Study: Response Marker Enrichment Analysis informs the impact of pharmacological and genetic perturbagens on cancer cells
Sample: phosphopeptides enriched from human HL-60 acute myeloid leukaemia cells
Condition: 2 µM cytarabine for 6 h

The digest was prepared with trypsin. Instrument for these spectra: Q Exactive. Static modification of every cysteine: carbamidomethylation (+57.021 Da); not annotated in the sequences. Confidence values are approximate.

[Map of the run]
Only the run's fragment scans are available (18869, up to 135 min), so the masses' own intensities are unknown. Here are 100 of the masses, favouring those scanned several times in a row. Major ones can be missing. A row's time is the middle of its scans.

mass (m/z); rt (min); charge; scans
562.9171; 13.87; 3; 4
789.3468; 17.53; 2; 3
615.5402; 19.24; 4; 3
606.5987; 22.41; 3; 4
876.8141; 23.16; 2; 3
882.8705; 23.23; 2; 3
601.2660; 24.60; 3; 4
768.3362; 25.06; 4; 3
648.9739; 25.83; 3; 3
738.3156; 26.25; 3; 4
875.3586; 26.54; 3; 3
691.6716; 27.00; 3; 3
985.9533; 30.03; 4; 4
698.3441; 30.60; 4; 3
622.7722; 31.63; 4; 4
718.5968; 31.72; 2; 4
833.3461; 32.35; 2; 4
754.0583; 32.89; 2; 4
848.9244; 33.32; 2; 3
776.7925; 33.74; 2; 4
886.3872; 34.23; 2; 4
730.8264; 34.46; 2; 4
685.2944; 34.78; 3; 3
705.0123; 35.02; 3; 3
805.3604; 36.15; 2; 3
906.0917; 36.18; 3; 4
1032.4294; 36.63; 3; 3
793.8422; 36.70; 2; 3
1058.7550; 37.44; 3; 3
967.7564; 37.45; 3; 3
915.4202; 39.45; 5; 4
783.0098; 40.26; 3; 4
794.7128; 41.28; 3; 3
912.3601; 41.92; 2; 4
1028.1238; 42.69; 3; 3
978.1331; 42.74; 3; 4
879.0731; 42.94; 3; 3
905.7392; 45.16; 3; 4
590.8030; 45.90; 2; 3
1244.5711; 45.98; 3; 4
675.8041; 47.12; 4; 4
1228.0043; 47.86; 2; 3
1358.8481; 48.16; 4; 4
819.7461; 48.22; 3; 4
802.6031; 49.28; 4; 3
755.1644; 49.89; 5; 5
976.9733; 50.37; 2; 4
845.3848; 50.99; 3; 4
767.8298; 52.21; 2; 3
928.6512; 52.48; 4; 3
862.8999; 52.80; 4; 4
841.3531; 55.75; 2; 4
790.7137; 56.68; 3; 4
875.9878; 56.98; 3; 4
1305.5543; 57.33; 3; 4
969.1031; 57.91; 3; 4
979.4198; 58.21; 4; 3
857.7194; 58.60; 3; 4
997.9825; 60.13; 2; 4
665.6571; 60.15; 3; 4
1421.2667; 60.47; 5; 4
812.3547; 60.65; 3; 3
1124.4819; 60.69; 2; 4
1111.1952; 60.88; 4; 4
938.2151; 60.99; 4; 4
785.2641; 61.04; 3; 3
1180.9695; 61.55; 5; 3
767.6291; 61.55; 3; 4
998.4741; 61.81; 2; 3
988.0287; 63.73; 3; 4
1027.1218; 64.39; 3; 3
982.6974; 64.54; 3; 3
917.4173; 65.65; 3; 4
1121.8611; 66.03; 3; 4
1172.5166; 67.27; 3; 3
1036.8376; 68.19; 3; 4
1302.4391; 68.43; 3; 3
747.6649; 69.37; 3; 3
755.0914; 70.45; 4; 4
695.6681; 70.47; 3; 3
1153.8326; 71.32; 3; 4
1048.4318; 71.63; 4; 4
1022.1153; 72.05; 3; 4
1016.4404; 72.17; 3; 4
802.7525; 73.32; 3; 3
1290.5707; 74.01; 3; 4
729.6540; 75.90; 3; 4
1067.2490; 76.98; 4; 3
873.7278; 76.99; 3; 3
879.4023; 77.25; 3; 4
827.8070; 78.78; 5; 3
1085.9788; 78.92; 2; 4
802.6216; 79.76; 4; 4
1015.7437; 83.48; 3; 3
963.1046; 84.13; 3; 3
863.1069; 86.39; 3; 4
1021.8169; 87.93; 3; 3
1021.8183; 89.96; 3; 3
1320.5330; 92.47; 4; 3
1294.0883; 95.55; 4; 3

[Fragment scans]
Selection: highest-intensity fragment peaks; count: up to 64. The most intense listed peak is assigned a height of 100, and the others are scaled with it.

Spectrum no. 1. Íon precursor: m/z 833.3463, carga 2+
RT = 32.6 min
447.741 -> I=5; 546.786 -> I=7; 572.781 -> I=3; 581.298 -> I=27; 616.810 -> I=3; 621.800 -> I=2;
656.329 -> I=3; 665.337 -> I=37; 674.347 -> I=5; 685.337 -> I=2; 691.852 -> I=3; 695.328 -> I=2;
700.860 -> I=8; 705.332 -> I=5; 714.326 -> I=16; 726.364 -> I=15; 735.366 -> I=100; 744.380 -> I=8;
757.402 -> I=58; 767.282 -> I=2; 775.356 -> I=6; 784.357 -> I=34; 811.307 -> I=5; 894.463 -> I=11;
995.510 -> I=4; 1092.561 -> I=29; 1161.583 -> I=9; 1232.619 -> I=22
Ions assigned: y7 757.402 | y13-H3PO4²⁺ 665.337 | precursor-H3PO4²⁺ 784.357 | y10 1092.561 | y11-H3PO4²⁺ 581.298 | y12-H3PO4 1232.619 | y13²⁺ 714.326 | y8 894.463 | y11-H3PO4 1161.583 | y14-H3PO4²⁺ 700.860 | y10²⁺ 546.786 | b8-H3PO4 811.307 | y9 995.510 | y12-H3PO4²⁺ 616.810
ID: S[Phospho]APAS[Phospho]PTHPGLMSPR
Probability correct: 0.99
Other possibilities: n/a
From: Forkhead box protein K1 (FOXK1, P85037)

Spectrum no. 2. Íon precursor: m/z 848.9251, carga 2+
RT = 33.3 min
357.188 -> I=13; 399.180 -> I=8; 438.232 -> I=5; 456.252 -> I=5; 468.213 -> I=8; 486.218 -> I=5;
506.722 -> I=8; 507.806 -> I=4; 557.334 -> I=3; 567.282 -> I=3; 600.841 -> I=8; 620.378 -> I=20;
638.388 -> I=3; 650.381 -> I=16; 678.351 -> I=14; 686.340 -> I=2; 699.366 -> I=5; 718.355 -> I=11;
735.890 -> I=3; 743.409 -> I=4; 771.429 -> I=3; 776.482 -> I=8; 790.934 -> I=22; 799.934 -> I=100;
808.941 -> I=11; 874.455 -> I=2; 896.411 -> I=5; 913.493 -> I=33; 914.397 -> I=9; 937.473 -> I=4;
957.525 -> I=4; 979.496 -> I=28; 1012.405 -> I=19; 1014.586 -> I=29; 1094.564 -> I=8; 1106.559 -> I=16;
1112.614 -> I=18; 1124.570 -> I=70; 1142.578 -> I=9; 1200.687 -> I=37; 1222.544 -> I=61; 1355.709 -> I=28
Ions assigned: precursor-H3PO4²⁺ 799.934 | y11-H3PO4 1200.687 | y9-H3PO4 1014.586 | b13-H3PO4 1355.709 | b9 979.496 | y6-H3PO4 620.378 | y12-H3PO4²⁺ 650.381 | b13-H3PO4²⁺ 678.351 | y6 718.355 | y7-H3PO4 776.482 | b5-H2O 468.213 | y9-H2O 1094.564 | y11-H3PO4²⁺ 600.841 | b4 399.180 | b5 486.218 | y12²⁺ 699.366 | y9-H3PO4²⁺ 507.806 | y14-H3PO4²⁺ 743.409 | y10-H3PO4²⁺ 557.334 | b6-H2O 567.282 | y7 874.455 | b7 686.340
ID: [Acetyl]-AADVSVTHRPPLS[Phospho]PK
Probability correct: 0.99
Other possibilities: n/a
From: Isoform 2 of Ribonucleoprotein PTB-binding 1 (RAVER1, Q8IY67-2) (or a close relative)

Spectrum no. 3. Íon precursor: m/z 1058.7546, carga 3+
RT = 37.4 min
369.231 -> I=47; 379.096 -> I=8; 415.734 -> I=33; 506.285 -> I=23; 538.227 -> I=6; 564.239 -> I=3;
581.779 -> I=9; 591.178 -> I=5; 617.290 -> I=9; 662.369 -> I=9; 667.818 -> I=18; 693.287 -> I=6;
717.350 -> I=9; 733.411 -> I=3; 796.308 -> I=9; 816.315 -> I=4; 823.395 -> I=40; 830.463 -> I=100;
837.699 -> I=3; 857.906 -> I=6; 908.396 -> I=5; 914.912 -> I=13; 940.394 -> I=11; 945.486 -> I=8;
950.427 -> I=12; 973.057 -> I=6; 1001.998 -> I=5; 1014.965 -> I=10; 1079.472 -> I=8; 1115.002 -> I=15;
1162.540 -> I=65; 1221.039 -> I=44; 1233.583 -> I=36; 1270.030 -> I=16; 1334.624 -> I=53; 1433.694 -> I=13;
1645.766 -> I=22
Ions assigned: y8 830.463 | y11 1162.540 | y13 1334.624 | y3 369.231 | y24-H3PO4²⁺ 1221.039 | y16²⁺ 823.395 | y12 1233.583 | y8²⁺ 415.734 | y4 506.285 | y16 1645.766 | y13²⁺ 667.818 | y24²⁺ 1270.030 | y22-H3PO4²⁺ 1115.002 | y14 1433.694 | y18-H3PO4²⁺ 914.912 | y19-H3PO4²⁺ 950.427 | y20-H3PO4²⁺ 1014.965 | y11²⁺ 581.779 | y6 662.369 | y12²⁺ 617.290 | y14²⁺ 717.350 | y9 945.486 | y21-H3PO4²⁺ 1079.472 | b6-H3PO4 538.227 | y17-H3PO4²⁺ 857.906 | y27³⁺ 973.057 | internal-PNS[Phospho]PD 591.178 | y7 733.411
ID: AGEPNS[Phospho]PDAEEANS[Phospho]PDVTAGCDPAGVHPPR
Probability correct: 0.99
Other possibilities: n/a
From: RNA cytosine C(5)-methyltransferase NSUN2 (NSUN2, Q08J23)

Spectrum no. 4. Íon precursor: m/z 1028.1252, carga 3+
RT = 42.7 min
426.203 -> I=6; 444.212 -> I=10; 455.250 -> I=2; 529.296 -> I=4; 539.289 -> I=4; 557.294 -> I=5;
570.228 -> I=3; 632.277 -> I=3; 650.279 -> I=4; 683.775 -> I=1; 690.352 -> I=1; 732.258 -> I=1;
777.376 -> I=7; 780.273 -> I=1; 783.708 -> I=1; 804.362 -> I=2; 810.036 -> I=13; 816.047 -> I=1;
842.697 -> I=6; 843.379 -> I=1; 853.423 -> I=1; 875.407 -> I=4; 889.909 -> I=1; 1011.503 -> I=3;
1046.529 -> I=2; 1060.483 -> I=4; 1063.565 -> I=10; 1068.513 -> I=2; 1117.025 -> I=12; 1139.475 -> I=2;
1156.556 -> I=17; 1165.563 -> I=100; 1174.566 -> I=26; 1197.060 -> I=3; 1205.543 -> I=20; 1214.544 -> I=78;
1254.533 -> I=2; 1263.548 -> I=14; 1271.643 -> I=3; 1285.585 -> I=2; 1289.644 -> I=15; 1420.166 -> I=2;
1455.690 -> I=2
Ions assigned: y21-H3PO4²⁺ 1214.544 | y10-H2O 1174.566 | y11 1289.644 | y21²⁺ 1263.548 | y9 1063.565 | b5 444.212 | b5-H2O 426.203 | b6 557.294 | internal-PPNPED 650.279 | y18-H3PO4²⁺ 1060.483 | b6-H2O 539.289 | y11-H2O 1271.643 | y21-H2O²⁺ 1254.533 | y9-NH3 1046.529 | y15-H3PO4²⁺ 889.909 | y7 853.423 | y6 690.352
ID: TGDLGIPPNPEDRS[Phospho]PS[Phospho]PEPIYNSEGKR
Probability correct: 0.90
Other possibilities: n/a
From: Splicing factor 1 (SF1, Q15637)

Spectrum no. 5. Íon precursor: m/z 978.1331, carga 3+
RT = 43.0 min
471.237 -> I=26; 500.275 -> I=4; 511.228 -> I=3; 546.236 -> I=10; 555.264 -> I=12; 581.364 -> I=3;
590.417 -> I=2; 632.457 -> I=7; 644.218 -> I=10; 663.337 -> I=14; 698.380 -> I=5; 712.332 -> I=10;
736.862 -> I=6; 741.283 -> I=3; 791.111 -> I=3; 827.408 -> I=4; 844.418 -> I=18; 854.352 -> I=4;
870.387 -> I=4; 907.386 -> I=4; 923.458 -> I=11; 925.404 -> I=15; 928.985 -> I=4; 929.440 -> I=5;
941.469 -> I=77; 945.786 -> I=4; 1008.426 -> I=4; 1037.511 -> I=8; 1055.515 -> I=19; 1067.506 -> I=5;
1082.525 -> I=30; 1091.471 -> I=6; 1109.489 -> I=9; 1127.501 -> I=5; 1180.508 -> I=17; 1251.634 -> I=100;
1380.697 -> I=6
Ions assigned: y12 1251.634 | y9 941.469 | y9²⁺ 471.237 | y10 1055.515 | y8 844.418 | b9 925.404 | y9-H2O 923.458 | b6 644.218 | b6-H3PO4 546.236 | b11-H2O 1109.489 | y10-H2O 1037.511 | y13 1380.697 | b11 1127.501 | b8 854.352 | b10-H2O 1008.426 | b9-H2O 907.386 | b9-H3PO4 827.408 | b7 741.283
ID: HGGS[Phospho]PQPLATTPLSQEPVNPPSEASPTR
Probability correct: 0.90
Other possibilities: n/a
From: Serine/arginine repetitive matrix protein 2 (SRRM2, Q9UQ35)

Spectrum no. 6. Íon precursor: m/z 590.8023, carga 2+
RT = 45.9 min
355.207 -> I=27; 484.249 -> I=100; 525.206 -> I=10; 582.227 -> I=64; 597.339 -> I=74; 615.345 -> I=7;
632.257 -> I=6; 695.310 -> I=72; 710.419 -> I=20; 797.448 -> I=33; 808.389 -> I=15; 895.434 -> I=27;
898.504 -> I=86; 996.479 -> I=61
Ions assigned: y6-H3PO4 484.249 | y10-H3PO4 898.504 | y7-H3PO4 597.339 | y7 695.310 | y6 582.227 | y10 996.479 | y9-H3PO4 797.448 | y9 895.434 | y8-H3PO4 710.419 | y8 808.389 | y5 525.206
ID: AITSLLGGGS[Phospho]PK
Probability correct: 0.99
Other possibilities: n/a
From: Nipped-B-like protein (NIPBL, Q6KC79)

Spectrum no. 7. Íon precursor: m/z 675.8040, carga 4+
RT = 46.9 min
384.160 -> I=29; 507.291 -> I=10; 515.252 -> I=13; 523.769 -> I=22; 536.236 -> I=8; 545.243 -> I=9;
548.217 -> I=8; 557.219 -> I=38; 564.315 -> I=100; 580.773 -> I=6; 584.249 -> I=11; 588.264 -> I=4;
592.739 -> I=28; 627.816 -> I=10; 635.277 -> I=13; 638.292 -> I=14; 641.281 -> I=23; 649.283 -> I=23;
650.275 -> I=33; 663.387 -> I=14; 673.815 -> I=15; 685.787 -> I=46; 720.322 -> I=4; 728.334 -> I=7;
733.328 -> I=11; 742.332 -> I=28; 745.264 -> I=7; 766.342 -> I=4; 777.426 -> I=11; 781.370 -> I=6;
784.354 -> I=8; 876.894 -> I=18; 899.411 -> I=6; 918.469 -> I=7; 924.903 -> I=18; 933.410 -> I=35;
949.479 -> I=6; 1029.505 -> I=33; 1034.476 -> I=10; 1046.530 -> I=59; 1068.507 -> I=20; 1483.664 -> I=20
Ions assigned: b10 1046.530 | b10-NH3 1029.505 | b10²⁺ 523.769 | b14-H3PO4 1483.664 | b6 638.292 | b10-NH3²⁺ 515.252 | b12²⁺ 627.816 | b9 949.479
ID: SADHRATLPPAHCS[Phospho]PAAKPPAT[Phospho]MR
Probability correct: 0.85
Other possibilities: another sequence or form (confidence 0.15)
From: A disintegrin and metalloproteinase with thrombospondin motifs 10 (ADAMTS10, Q9H324)

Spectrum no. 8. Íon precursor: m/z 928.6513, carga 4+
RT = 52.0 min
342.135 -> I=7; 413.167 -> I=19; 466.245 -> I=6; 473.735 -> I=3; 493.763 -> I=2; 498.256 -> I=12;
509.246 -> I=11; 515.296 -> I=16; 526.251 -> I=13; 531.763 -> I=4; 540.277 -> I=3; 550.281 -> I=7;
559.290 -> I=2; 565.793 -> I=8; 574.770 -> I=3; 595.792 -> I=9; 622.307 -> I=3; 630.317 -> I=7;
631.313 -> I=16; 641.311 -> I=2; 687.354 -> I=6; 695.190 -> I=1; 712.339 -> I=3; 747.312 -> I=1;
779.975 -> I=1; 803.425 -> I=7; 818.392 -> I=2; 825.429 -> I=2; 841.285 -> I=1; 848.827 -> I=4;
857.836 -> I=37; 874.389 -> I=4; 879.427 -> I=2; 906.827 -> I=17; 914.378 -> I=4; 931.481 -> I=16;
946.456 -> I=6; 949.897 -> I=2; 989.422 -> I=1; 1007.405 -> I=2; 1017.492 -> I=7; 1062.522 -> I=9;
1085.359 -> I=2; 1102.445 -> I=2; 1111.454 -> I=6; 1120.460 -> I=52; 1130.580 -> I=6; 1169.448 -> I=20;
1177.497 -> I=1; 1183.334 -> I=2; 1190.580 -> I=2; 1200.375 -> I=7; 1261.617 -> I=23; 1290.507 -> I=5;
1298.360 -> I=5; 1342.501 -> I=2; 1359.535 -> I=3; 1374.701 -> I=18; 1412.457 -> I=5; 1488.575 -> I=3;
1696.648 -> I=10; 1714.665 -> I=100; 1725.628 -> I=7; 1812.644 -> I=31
Ions assigned: y15-H3PO4 1714.665 | y20-H3PO4²⁺ 1120.460 | y15-H3PO4²⁺ 857.836 | y15 1812.644 | b12 1261.617 | y20²⁺ 1169.448 | internal-PEDA 413.167 | b13 1374.701 | y15²⁺ 906.827 | b12²⁺ 631.313 | b9 931.481 | y4 515.296 | internal-PEDAI 526.251 | b11²⁺ 595.792 | b10 1062.522 | b8 803.425 | y5 630.317 | b5 550.281 | b9²⁺ 466.245 | y11 1290.507 | y7 874.389 | y16-H3PO4²⁺ 914.378 | b10²⁺ 531.763 | b12-H2O²⁺ 622.307 | y13-H3PO4 1488.575 | y12-H3PO4 1359.535 | y17-H3PO4²⁺ 949.897 | b11 1190.580 | internal-PGVQMQ 641.311 | y18-H3PO4²⁺ 1007.405 | y8 989.422 | y20³⁺ 779.975 | internal-PEES[Phospho]GD 695.190
ID: MLPHAPGVQMQAIPEDAIPEES[Phospho]GDEDEDDPDKR
Probability correct: 0.99
Other possibilities: n/a
From: Histone deacetylase 1 (HDAC1, Q13547)

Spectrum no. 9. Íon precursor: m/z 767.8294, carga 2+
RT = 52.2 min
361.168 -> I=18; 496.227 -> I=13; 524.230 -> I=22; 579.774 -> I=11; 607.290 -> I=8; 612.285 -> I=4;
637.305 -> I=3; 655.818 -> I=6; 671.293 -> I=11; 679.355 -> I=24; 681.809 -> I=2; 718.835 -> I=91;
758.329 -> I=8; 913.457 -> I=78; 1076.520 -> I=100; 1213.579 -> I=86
Ions assigned: y8 1076.520 | precursor-H3PO4²⁺ 718.835 | y9 1213.579 | y7 913.457 | y5 679.355 | b5-H3PO4 524.230 | b6-H3PO4 671.293 | b10-H3PO4²⁺ 579.774 | y9²⁺ 607.290 | b7-H3PO4 758.329 | y10²⁺ 655.818
ID: GS[Phospho]PHYFSPFRPY
Probability correct: 0.99
Other possibilities: n/a
From: Serine/arginine-rich splicing factor 9 (SRSF9, Q13242)

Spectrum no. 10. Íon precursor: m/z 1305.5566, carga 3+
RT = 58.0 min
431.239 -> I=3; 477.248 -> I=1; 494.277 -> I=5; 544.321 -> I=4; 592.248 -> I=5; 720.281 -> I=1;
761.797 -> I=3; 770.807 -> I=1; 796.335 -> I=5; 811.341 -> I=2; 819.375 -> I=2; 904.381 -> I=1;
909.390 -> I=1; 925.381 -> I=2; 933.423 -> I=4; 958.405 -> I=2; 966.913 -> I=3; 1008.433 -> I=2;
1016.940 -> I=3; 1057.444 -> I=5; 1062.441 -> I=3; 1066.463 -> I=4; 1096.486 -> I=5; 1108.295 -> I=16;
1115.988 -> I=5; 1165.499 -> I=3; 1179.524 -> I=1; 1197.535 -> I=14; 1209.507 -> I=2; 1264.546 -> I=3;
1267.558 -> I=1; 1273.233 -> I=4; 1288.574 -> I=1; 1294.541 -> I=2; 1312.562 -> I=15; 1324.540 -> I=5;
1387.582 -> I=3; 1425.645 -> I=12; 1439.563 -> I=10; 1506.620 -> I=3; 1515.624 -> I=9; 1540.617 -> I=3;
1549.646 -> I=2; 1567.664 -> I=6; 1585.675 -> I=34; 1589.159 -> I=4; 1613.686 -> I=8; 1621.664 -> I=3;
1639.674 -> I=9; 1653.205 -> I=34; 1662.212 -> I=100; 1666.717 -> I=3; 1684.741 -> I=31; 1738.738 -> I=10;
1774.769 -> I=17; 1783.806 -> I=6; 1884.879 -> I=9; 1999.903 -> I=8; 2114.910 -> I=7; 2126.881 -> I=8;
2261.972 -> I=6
Ions assigned: y27²⁺ 1662.212 | y12 1585.675 | y27-H2O²⁺ 1653.205 | y13 1684.741 | y29²⁺ 1774.769 | y10 1312.562 | y9 1197.535 | y11 1425.645 | y15 1884.879 | y24²⁺ 1515.624 | y26²⁺ 1613.686 | y16 1999.903 | y17 2114.910 | y14 1783.806 | y12-H2O 1567.664 | y18 2261.972 | b5-H3PO4 494.277 | b5 592.248 | y8 1096.486 | y7 933.423 | y4 544.321 | y24-H2O²⁺ 1506.620 | y20²⁺ 1264.546 | b20²⁺ 1165.499 | b12 1387.582 | y3 431.239 | y13-H2O 1666.717 | b17-H3PO4²⁺ 966.913 | y6 819.375 | y10-H2O 1294.541 | b16-H3PO4²⁺ 909.390 | y9-H2O 1179.524
ID: AKS[Phospho]PQPPVEEEDEHFDDTVVCLDTYNCDLHFK
Probability correct: 0.99
Other possibilities: n/a
From: Heterogeneous nuclear ribonucleoprotein U (HNRNPU, Q00839)

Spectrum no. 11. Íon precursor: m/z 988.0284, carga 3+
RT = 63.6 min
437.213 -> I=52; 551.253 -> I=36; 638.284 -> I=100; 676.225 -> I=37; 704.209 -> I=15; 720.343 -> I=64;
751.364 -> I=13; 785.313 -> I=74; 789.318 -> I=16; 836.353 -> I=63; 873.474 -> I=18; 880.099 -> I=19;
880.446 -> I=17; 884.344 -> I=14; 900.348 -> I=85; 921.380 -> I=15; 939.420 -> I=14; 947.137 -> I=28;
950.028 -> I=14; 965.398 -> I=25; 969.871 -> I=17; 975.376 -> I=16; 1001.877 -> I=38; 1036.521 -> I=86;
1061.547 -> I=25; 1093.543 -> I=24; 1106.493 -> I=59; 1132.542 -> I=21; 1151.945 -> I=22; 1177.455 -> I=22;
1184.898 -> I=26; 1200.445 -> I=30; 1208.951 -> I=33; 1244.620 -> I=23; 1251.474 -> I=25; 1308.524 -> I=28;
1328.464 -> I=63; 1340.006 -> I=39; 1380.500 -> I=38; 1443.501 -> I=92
Ions assigned: y5 638.284 | y12-H3PO4 1443.501 | y7 900.348 | y6 785.313 | y7-CH4SO 836.353 | y11-H3PO4 1328.464 | b9 1106.493 | y3 437.213 | y4 551.253 | y18²⁺ 1200.445 | y8-CH4SO 965.398
ID: SVDFNNWKDWEDDS[Phospho]DEDM[Oxidation]SNFDR
Probability correct: 0.90
Other possibilities: n/a
From: Prostaglandin E synthase 3 (PTGES3, Q15185)

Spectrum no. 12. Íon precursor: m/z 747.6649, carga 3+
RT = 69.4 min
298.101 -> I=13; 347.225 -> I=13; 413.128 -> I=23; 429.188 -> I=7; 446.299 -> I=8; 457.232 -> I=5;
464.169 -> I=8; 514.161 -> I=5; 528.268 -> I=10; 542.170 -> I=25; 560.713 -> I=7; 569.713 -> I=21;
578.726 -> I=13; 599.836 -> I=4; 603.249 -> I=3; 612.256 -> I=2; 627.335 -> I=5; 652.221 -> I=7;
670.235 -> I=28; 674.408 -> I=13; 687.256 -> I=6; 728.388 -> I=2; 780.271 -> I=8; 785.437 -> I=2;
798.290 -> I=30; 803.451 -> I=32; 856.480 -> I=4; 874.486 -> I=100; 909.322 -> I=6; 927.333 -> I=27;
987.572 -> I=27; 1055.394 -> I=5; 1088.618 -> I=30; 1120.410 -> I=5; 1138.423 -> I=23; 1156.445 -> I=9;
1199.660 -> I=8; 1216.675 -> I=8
Ions assigned: y8 874.486 | y7 803.451 | y10 1088.618 | b7-H3PO4 798.290 | b6-H3PO4 670.235 | b8-H3PO4 927.333 | y9 987.572 | b5-H3PO4 542.170 | b4-H3PO4 413.128 | y3 347.225 | b3-H3PO4 298.101 | y6 674.408 | b10-H3PO4 1156.445 | y4 446.299 | y11 1216.675 | y11-NH3 1199.660 | b9-H3PO4 1055.394 | internal-EDLV 457.232 | y8-H2O 856.480 | y11-H2O²⁺ 599.836 | y7-H2O 785.437 | y13-H2O²⁺ 728.388
ID: [Acetyl]-S[Phospho]GEDEQQEQTIAEDLVVTK
Probability correct: 0.99
Other possibilities: n/a
From: Proliferation-associated protein 2G4 (PA2G4, Q9UQ80)

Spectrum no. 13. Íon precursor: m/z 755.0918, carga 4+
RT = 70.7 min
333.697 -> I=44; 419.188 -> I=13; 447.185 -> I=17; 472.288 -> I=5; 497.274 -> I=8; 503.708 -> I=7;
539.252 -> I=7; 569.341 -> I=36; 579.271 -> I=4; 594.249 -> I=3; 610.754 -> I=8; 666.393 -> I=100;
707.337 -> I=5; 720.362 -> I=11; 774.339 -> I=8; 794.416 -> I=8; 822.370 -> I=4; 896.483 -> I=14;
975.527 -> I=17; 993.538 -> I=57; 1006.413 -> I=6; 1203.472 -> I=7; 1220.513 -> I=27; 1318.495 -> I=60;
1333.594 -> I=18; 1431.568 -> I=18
Ions assigned: y6 666.393 | b11 1318.495 | y9 993.538 | y6²⁺ 333.697 | y5 569.341 | b11-H3PO4 1220.513 | b12 1431.568 | b12-H3PO4 1333.594 | y9-H2O 975.527 | internal-FPSD 447.185 | y8 896.483 | y13²⁺ 720.362 | y9²⁺ 497.274 | b11-H3PO4²⁺ 610.754 | b10 1203.472 | b9-H3PO4²⁺ 503.708 | b9-H3PO4 1006.413 | y4 472.288 | b6 707.337 | b7 822.370 | b5 579.271
ID: KTSFDQDS[Phospho]DVDIFPSDFPTEPPSLPR
Probability correct: 0.95
Other possibilities: n/a
From: DNA topoisomerase 2-beta (TOP2B, Q02880)

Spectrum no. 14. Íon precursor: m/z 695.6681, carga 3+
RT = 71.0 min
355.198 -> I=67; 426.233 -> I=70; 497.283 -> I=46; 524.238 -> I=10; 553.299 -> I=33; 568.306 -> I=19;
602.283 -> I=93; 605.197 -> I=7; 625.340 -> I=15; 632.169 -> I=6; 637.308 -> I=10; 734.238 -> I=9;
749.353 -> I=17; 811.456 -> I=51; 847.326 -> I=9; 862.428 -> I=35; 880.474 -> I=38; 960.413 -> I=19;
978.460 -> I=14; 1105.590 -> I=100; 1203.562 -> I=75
Ions assigned: y10-H3PO4 1105.590 | y10²⁺ 602.283 | y10 1203.562 | b5 426.233 | b4 355.198 | y7 811.456 | y8-H3PO4 880.474 | y10-H3PO4²⁺ 553.299 | b7 568.306 | b8 625.340 | y8 978.460 | internal-PQS[Phospho]PDE 734.238 | internal-PQS[Phospho]PD 605.197
ID: [Acetyl]-AAAVAAAGAGEPQS[Phospho]PDELLPK
Probability correct: 0.90
Other possibilities: n/a
From: Mitochondrial import receptor subunit TOM22 homolog (TOMM22, Q9NS69)

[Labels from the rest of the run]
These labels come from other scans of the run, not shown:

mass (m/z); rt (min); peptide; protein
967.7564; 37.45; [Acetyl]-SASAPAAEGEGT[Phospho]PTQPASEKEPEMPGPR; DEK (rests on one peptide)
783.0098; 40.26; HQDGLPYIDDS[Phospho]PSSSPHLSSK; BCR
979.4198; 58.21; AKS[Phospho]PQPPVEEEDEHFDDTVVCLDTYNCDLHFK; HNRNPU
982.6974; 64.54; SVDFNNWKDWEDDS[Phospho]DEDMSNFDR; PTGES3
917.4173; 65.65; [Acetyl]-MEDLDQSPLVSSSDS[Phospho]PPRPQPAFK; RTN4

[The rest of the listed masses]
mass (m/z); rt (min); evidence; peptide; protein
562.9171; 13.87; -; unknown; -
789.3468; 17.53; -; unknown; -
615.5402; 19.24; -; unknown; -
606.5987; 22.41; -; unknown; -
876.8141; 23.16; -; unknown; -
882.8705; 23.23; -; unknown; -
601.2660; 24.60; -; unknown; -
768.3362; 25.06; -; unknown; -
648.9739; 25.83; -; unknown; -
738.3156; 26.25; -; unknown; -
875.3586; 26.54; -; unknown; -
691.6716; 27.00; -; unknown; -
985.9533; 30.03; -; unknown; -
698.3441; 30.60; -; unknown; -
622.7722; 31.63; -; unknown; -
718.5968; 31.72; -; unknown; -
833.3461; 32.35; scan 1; S[Phospho]APAS[Phospho]PTHPGLMSPR; FOXK1
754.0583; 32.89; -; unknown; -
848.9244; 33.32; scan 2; [Acetyl]-AADVSVTHRPPLS[Phospho]PK; RAVER1 (or a close relative)
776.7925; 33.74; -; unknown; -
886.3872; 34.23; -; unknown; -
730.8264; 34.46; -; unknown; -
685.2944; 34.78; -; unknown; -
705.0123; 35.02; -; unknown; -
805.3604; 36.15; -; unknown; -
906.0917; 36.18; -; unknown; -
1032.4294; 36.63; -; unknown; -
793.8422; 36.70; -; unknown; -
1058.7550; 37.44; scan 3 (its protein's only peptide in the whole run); AGEPNS[Phospho]PDAEEANS[Phospho]PDVTAGCDPAGVHPPR; NSUN2 (rests on one peptide)
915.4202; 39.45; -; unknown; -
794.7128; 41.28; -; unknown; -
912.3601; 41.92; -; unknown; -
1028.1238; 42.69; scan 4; TGDLGIPPNPEDRS[Phospho]PS[Phospho]PEPIYNSEGKR; SF1
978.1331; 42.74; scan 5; HGGS[Phospho]PQPLATTPLSQEPVNPPSEASPTR; SRRM2
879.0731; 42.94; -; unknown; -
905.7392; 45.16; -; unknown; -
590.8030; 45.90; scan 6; AITSLLGGGS[Phospho]PK; NIPBL
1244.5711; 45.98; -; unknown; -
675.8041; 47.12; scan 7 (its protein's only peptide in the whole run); SADHRATLPPAHCS[Phospho]PAAKPPAT[Phospho]MR; ADAMTS10 (rests on one peptide)
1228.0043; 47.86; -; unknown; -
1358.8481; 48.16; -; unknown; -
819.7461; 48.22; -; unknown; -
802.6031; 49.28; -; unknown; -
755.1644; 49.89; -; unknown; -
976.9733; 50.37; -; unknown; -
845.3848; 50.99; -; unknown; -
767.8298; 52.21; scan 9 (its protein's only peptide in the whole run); GS[Phospho]PHYFSPFRPY; SRSF9 (rests on one peptide)
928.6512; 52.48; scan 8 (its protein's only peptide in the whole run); MLPHAPGVQMQAIPEDAIPEES[Phospho]GDEDEDDPDKR; HDAC1 (rests on one peptide)
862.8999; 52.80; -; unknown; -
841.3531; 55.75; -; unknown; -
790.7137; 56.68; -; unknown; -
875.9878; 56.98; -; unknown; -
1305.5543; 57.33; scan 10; AKS[Phospho]PQPPVEEEDEHFDDTVVCLDTYNCDLHFK; HNRNPU
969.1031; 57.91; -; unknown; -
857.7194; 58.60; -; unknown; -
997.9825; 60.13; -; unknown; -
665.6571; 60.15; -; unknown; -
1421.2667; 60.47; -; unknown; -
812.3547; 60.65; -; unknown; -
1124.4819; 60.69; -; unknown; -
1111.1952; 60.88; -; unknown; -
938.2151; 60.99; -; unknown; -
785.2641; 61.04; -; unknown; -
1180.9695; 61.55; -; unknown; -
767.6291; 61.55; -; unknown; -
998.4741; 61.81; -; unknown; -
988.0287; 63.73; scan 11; SVDFNNWKDWEDDS[Phospho]DEDM[Oxidation]SNFDR; PTGES3
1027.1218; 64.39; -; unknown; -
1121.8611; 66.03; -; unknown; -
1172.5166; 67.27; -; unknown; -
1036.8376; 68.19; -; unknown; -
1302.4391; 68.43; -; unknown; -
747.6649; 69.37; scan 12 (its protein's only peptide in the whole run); [Acetyl]-S[Phospho]GEDEQQEQTIAEDLVVTK; PA2G4 (rests on one peptide)
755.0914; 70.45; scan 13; KTSFDQDS[Phospho]DVDIFPSDFPTEPPSLPR; TOP2B
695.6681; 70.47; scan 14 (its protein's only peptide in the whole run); [Acetyl]-AAAVAAAGAGEPQS[Phospho]PDELLPK; TOMM22 (rests on one peptide)
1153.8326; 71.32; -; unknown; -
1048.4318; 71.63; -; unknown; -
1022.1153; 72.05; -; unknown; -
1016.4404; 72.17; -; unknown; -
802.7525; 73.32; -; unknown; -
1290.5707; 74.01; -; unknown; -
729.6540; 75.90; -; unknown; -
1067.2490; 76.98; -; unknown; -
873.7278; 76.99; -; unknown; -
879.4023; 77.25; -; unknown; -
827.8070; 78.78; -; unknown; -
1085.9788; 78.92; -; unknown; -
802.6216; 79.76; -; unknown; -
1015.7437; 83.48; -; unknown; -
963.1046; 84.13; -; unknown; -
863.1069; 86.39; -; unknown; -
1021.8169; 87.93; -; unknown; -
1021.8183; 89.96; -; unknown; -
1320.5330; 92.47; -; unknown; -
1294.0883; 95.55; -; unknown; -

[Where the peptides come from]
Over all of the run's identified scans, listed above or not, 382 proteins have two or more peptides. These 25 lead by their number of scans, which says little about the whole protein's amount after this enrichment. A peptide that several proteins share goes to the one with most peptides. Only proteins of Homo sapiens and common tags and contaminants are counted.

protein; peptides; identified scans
Nucleophosmin (NPM1, P06748); 15; 87
Serine/arginine repetitive matrix protein 2 (SRRM2, Q9UQ35); 38; 83
Transcription intermediary factor 1-beta (TRIM28, Q13263); 11; 58
Lymphocyte-specific protein 1 (LSP1, P33241); 4; 44
Prostaglandin E synthase 3 (PTGES3, Q15185); 4; 41
Eukaryotic translation initiation factor 4E-binding protein 1 (EIF4EBP1, Q13541); 6; 38
Serine/arginine repetitive matrix protein 1 (SRRM1, Q8IYB3); 11; 27
Bcl-2-associated transcription factor 1 (BCLAF1, Q9NYF8); 12; 26
Eukaryotic translation initiation factor 2 subunit 2 (EIF2S2, P20042); 3; 25
TP53-binding protein 1 (TP53BP1, Q12888); 14; 22
Stathmin (STMN1, P16949); 7; 22
Reticulon-4 (RTN4, Q9NQC3); 3; 20
La-related protein 1 (LARP1, Q6PKG0); 9; 19
DNA replication licensing factor MCM2 (MCM2, P49736); 8; 19
Heterogeneous nuclear ribonucleoprotein U (HNRNPU, Q00839); 7; 19
Coiled-coil domain-containing protein 86 (CCDC86, Q9H6F5); 5; 19
Lamina-associated polypeptide 2, isoform alpha (TMPO, P42166); 4; 18
Chromosome alignment-maintaining phosphoprotein 1 (CHAMP1, Q96JM3); 7; 16
Nuclear ubiquitous casein and cyclin-dependent kinase substrate 1 (NUCKS1, Q9H1E3); 6; 16
Rho guanine nucleotide exchange factor 2 (ARHGEF2, Q92974); 4; 16
Elongation factor 1-delta (EEF1D, P29692); 5; 15
Alpha-S1-casein (CSN1S1, P02662, Bos taurus), a common contaminant; 4; 15
Large ribosomal subunit protein P2 (RPLP2, P05387); 3; 15
Retinoblastoma-associated protein (RB1, P06400); 6; 14
Actin, cytoplasmic 2 (ACTG1, P63261) (or a close relative); 4; 14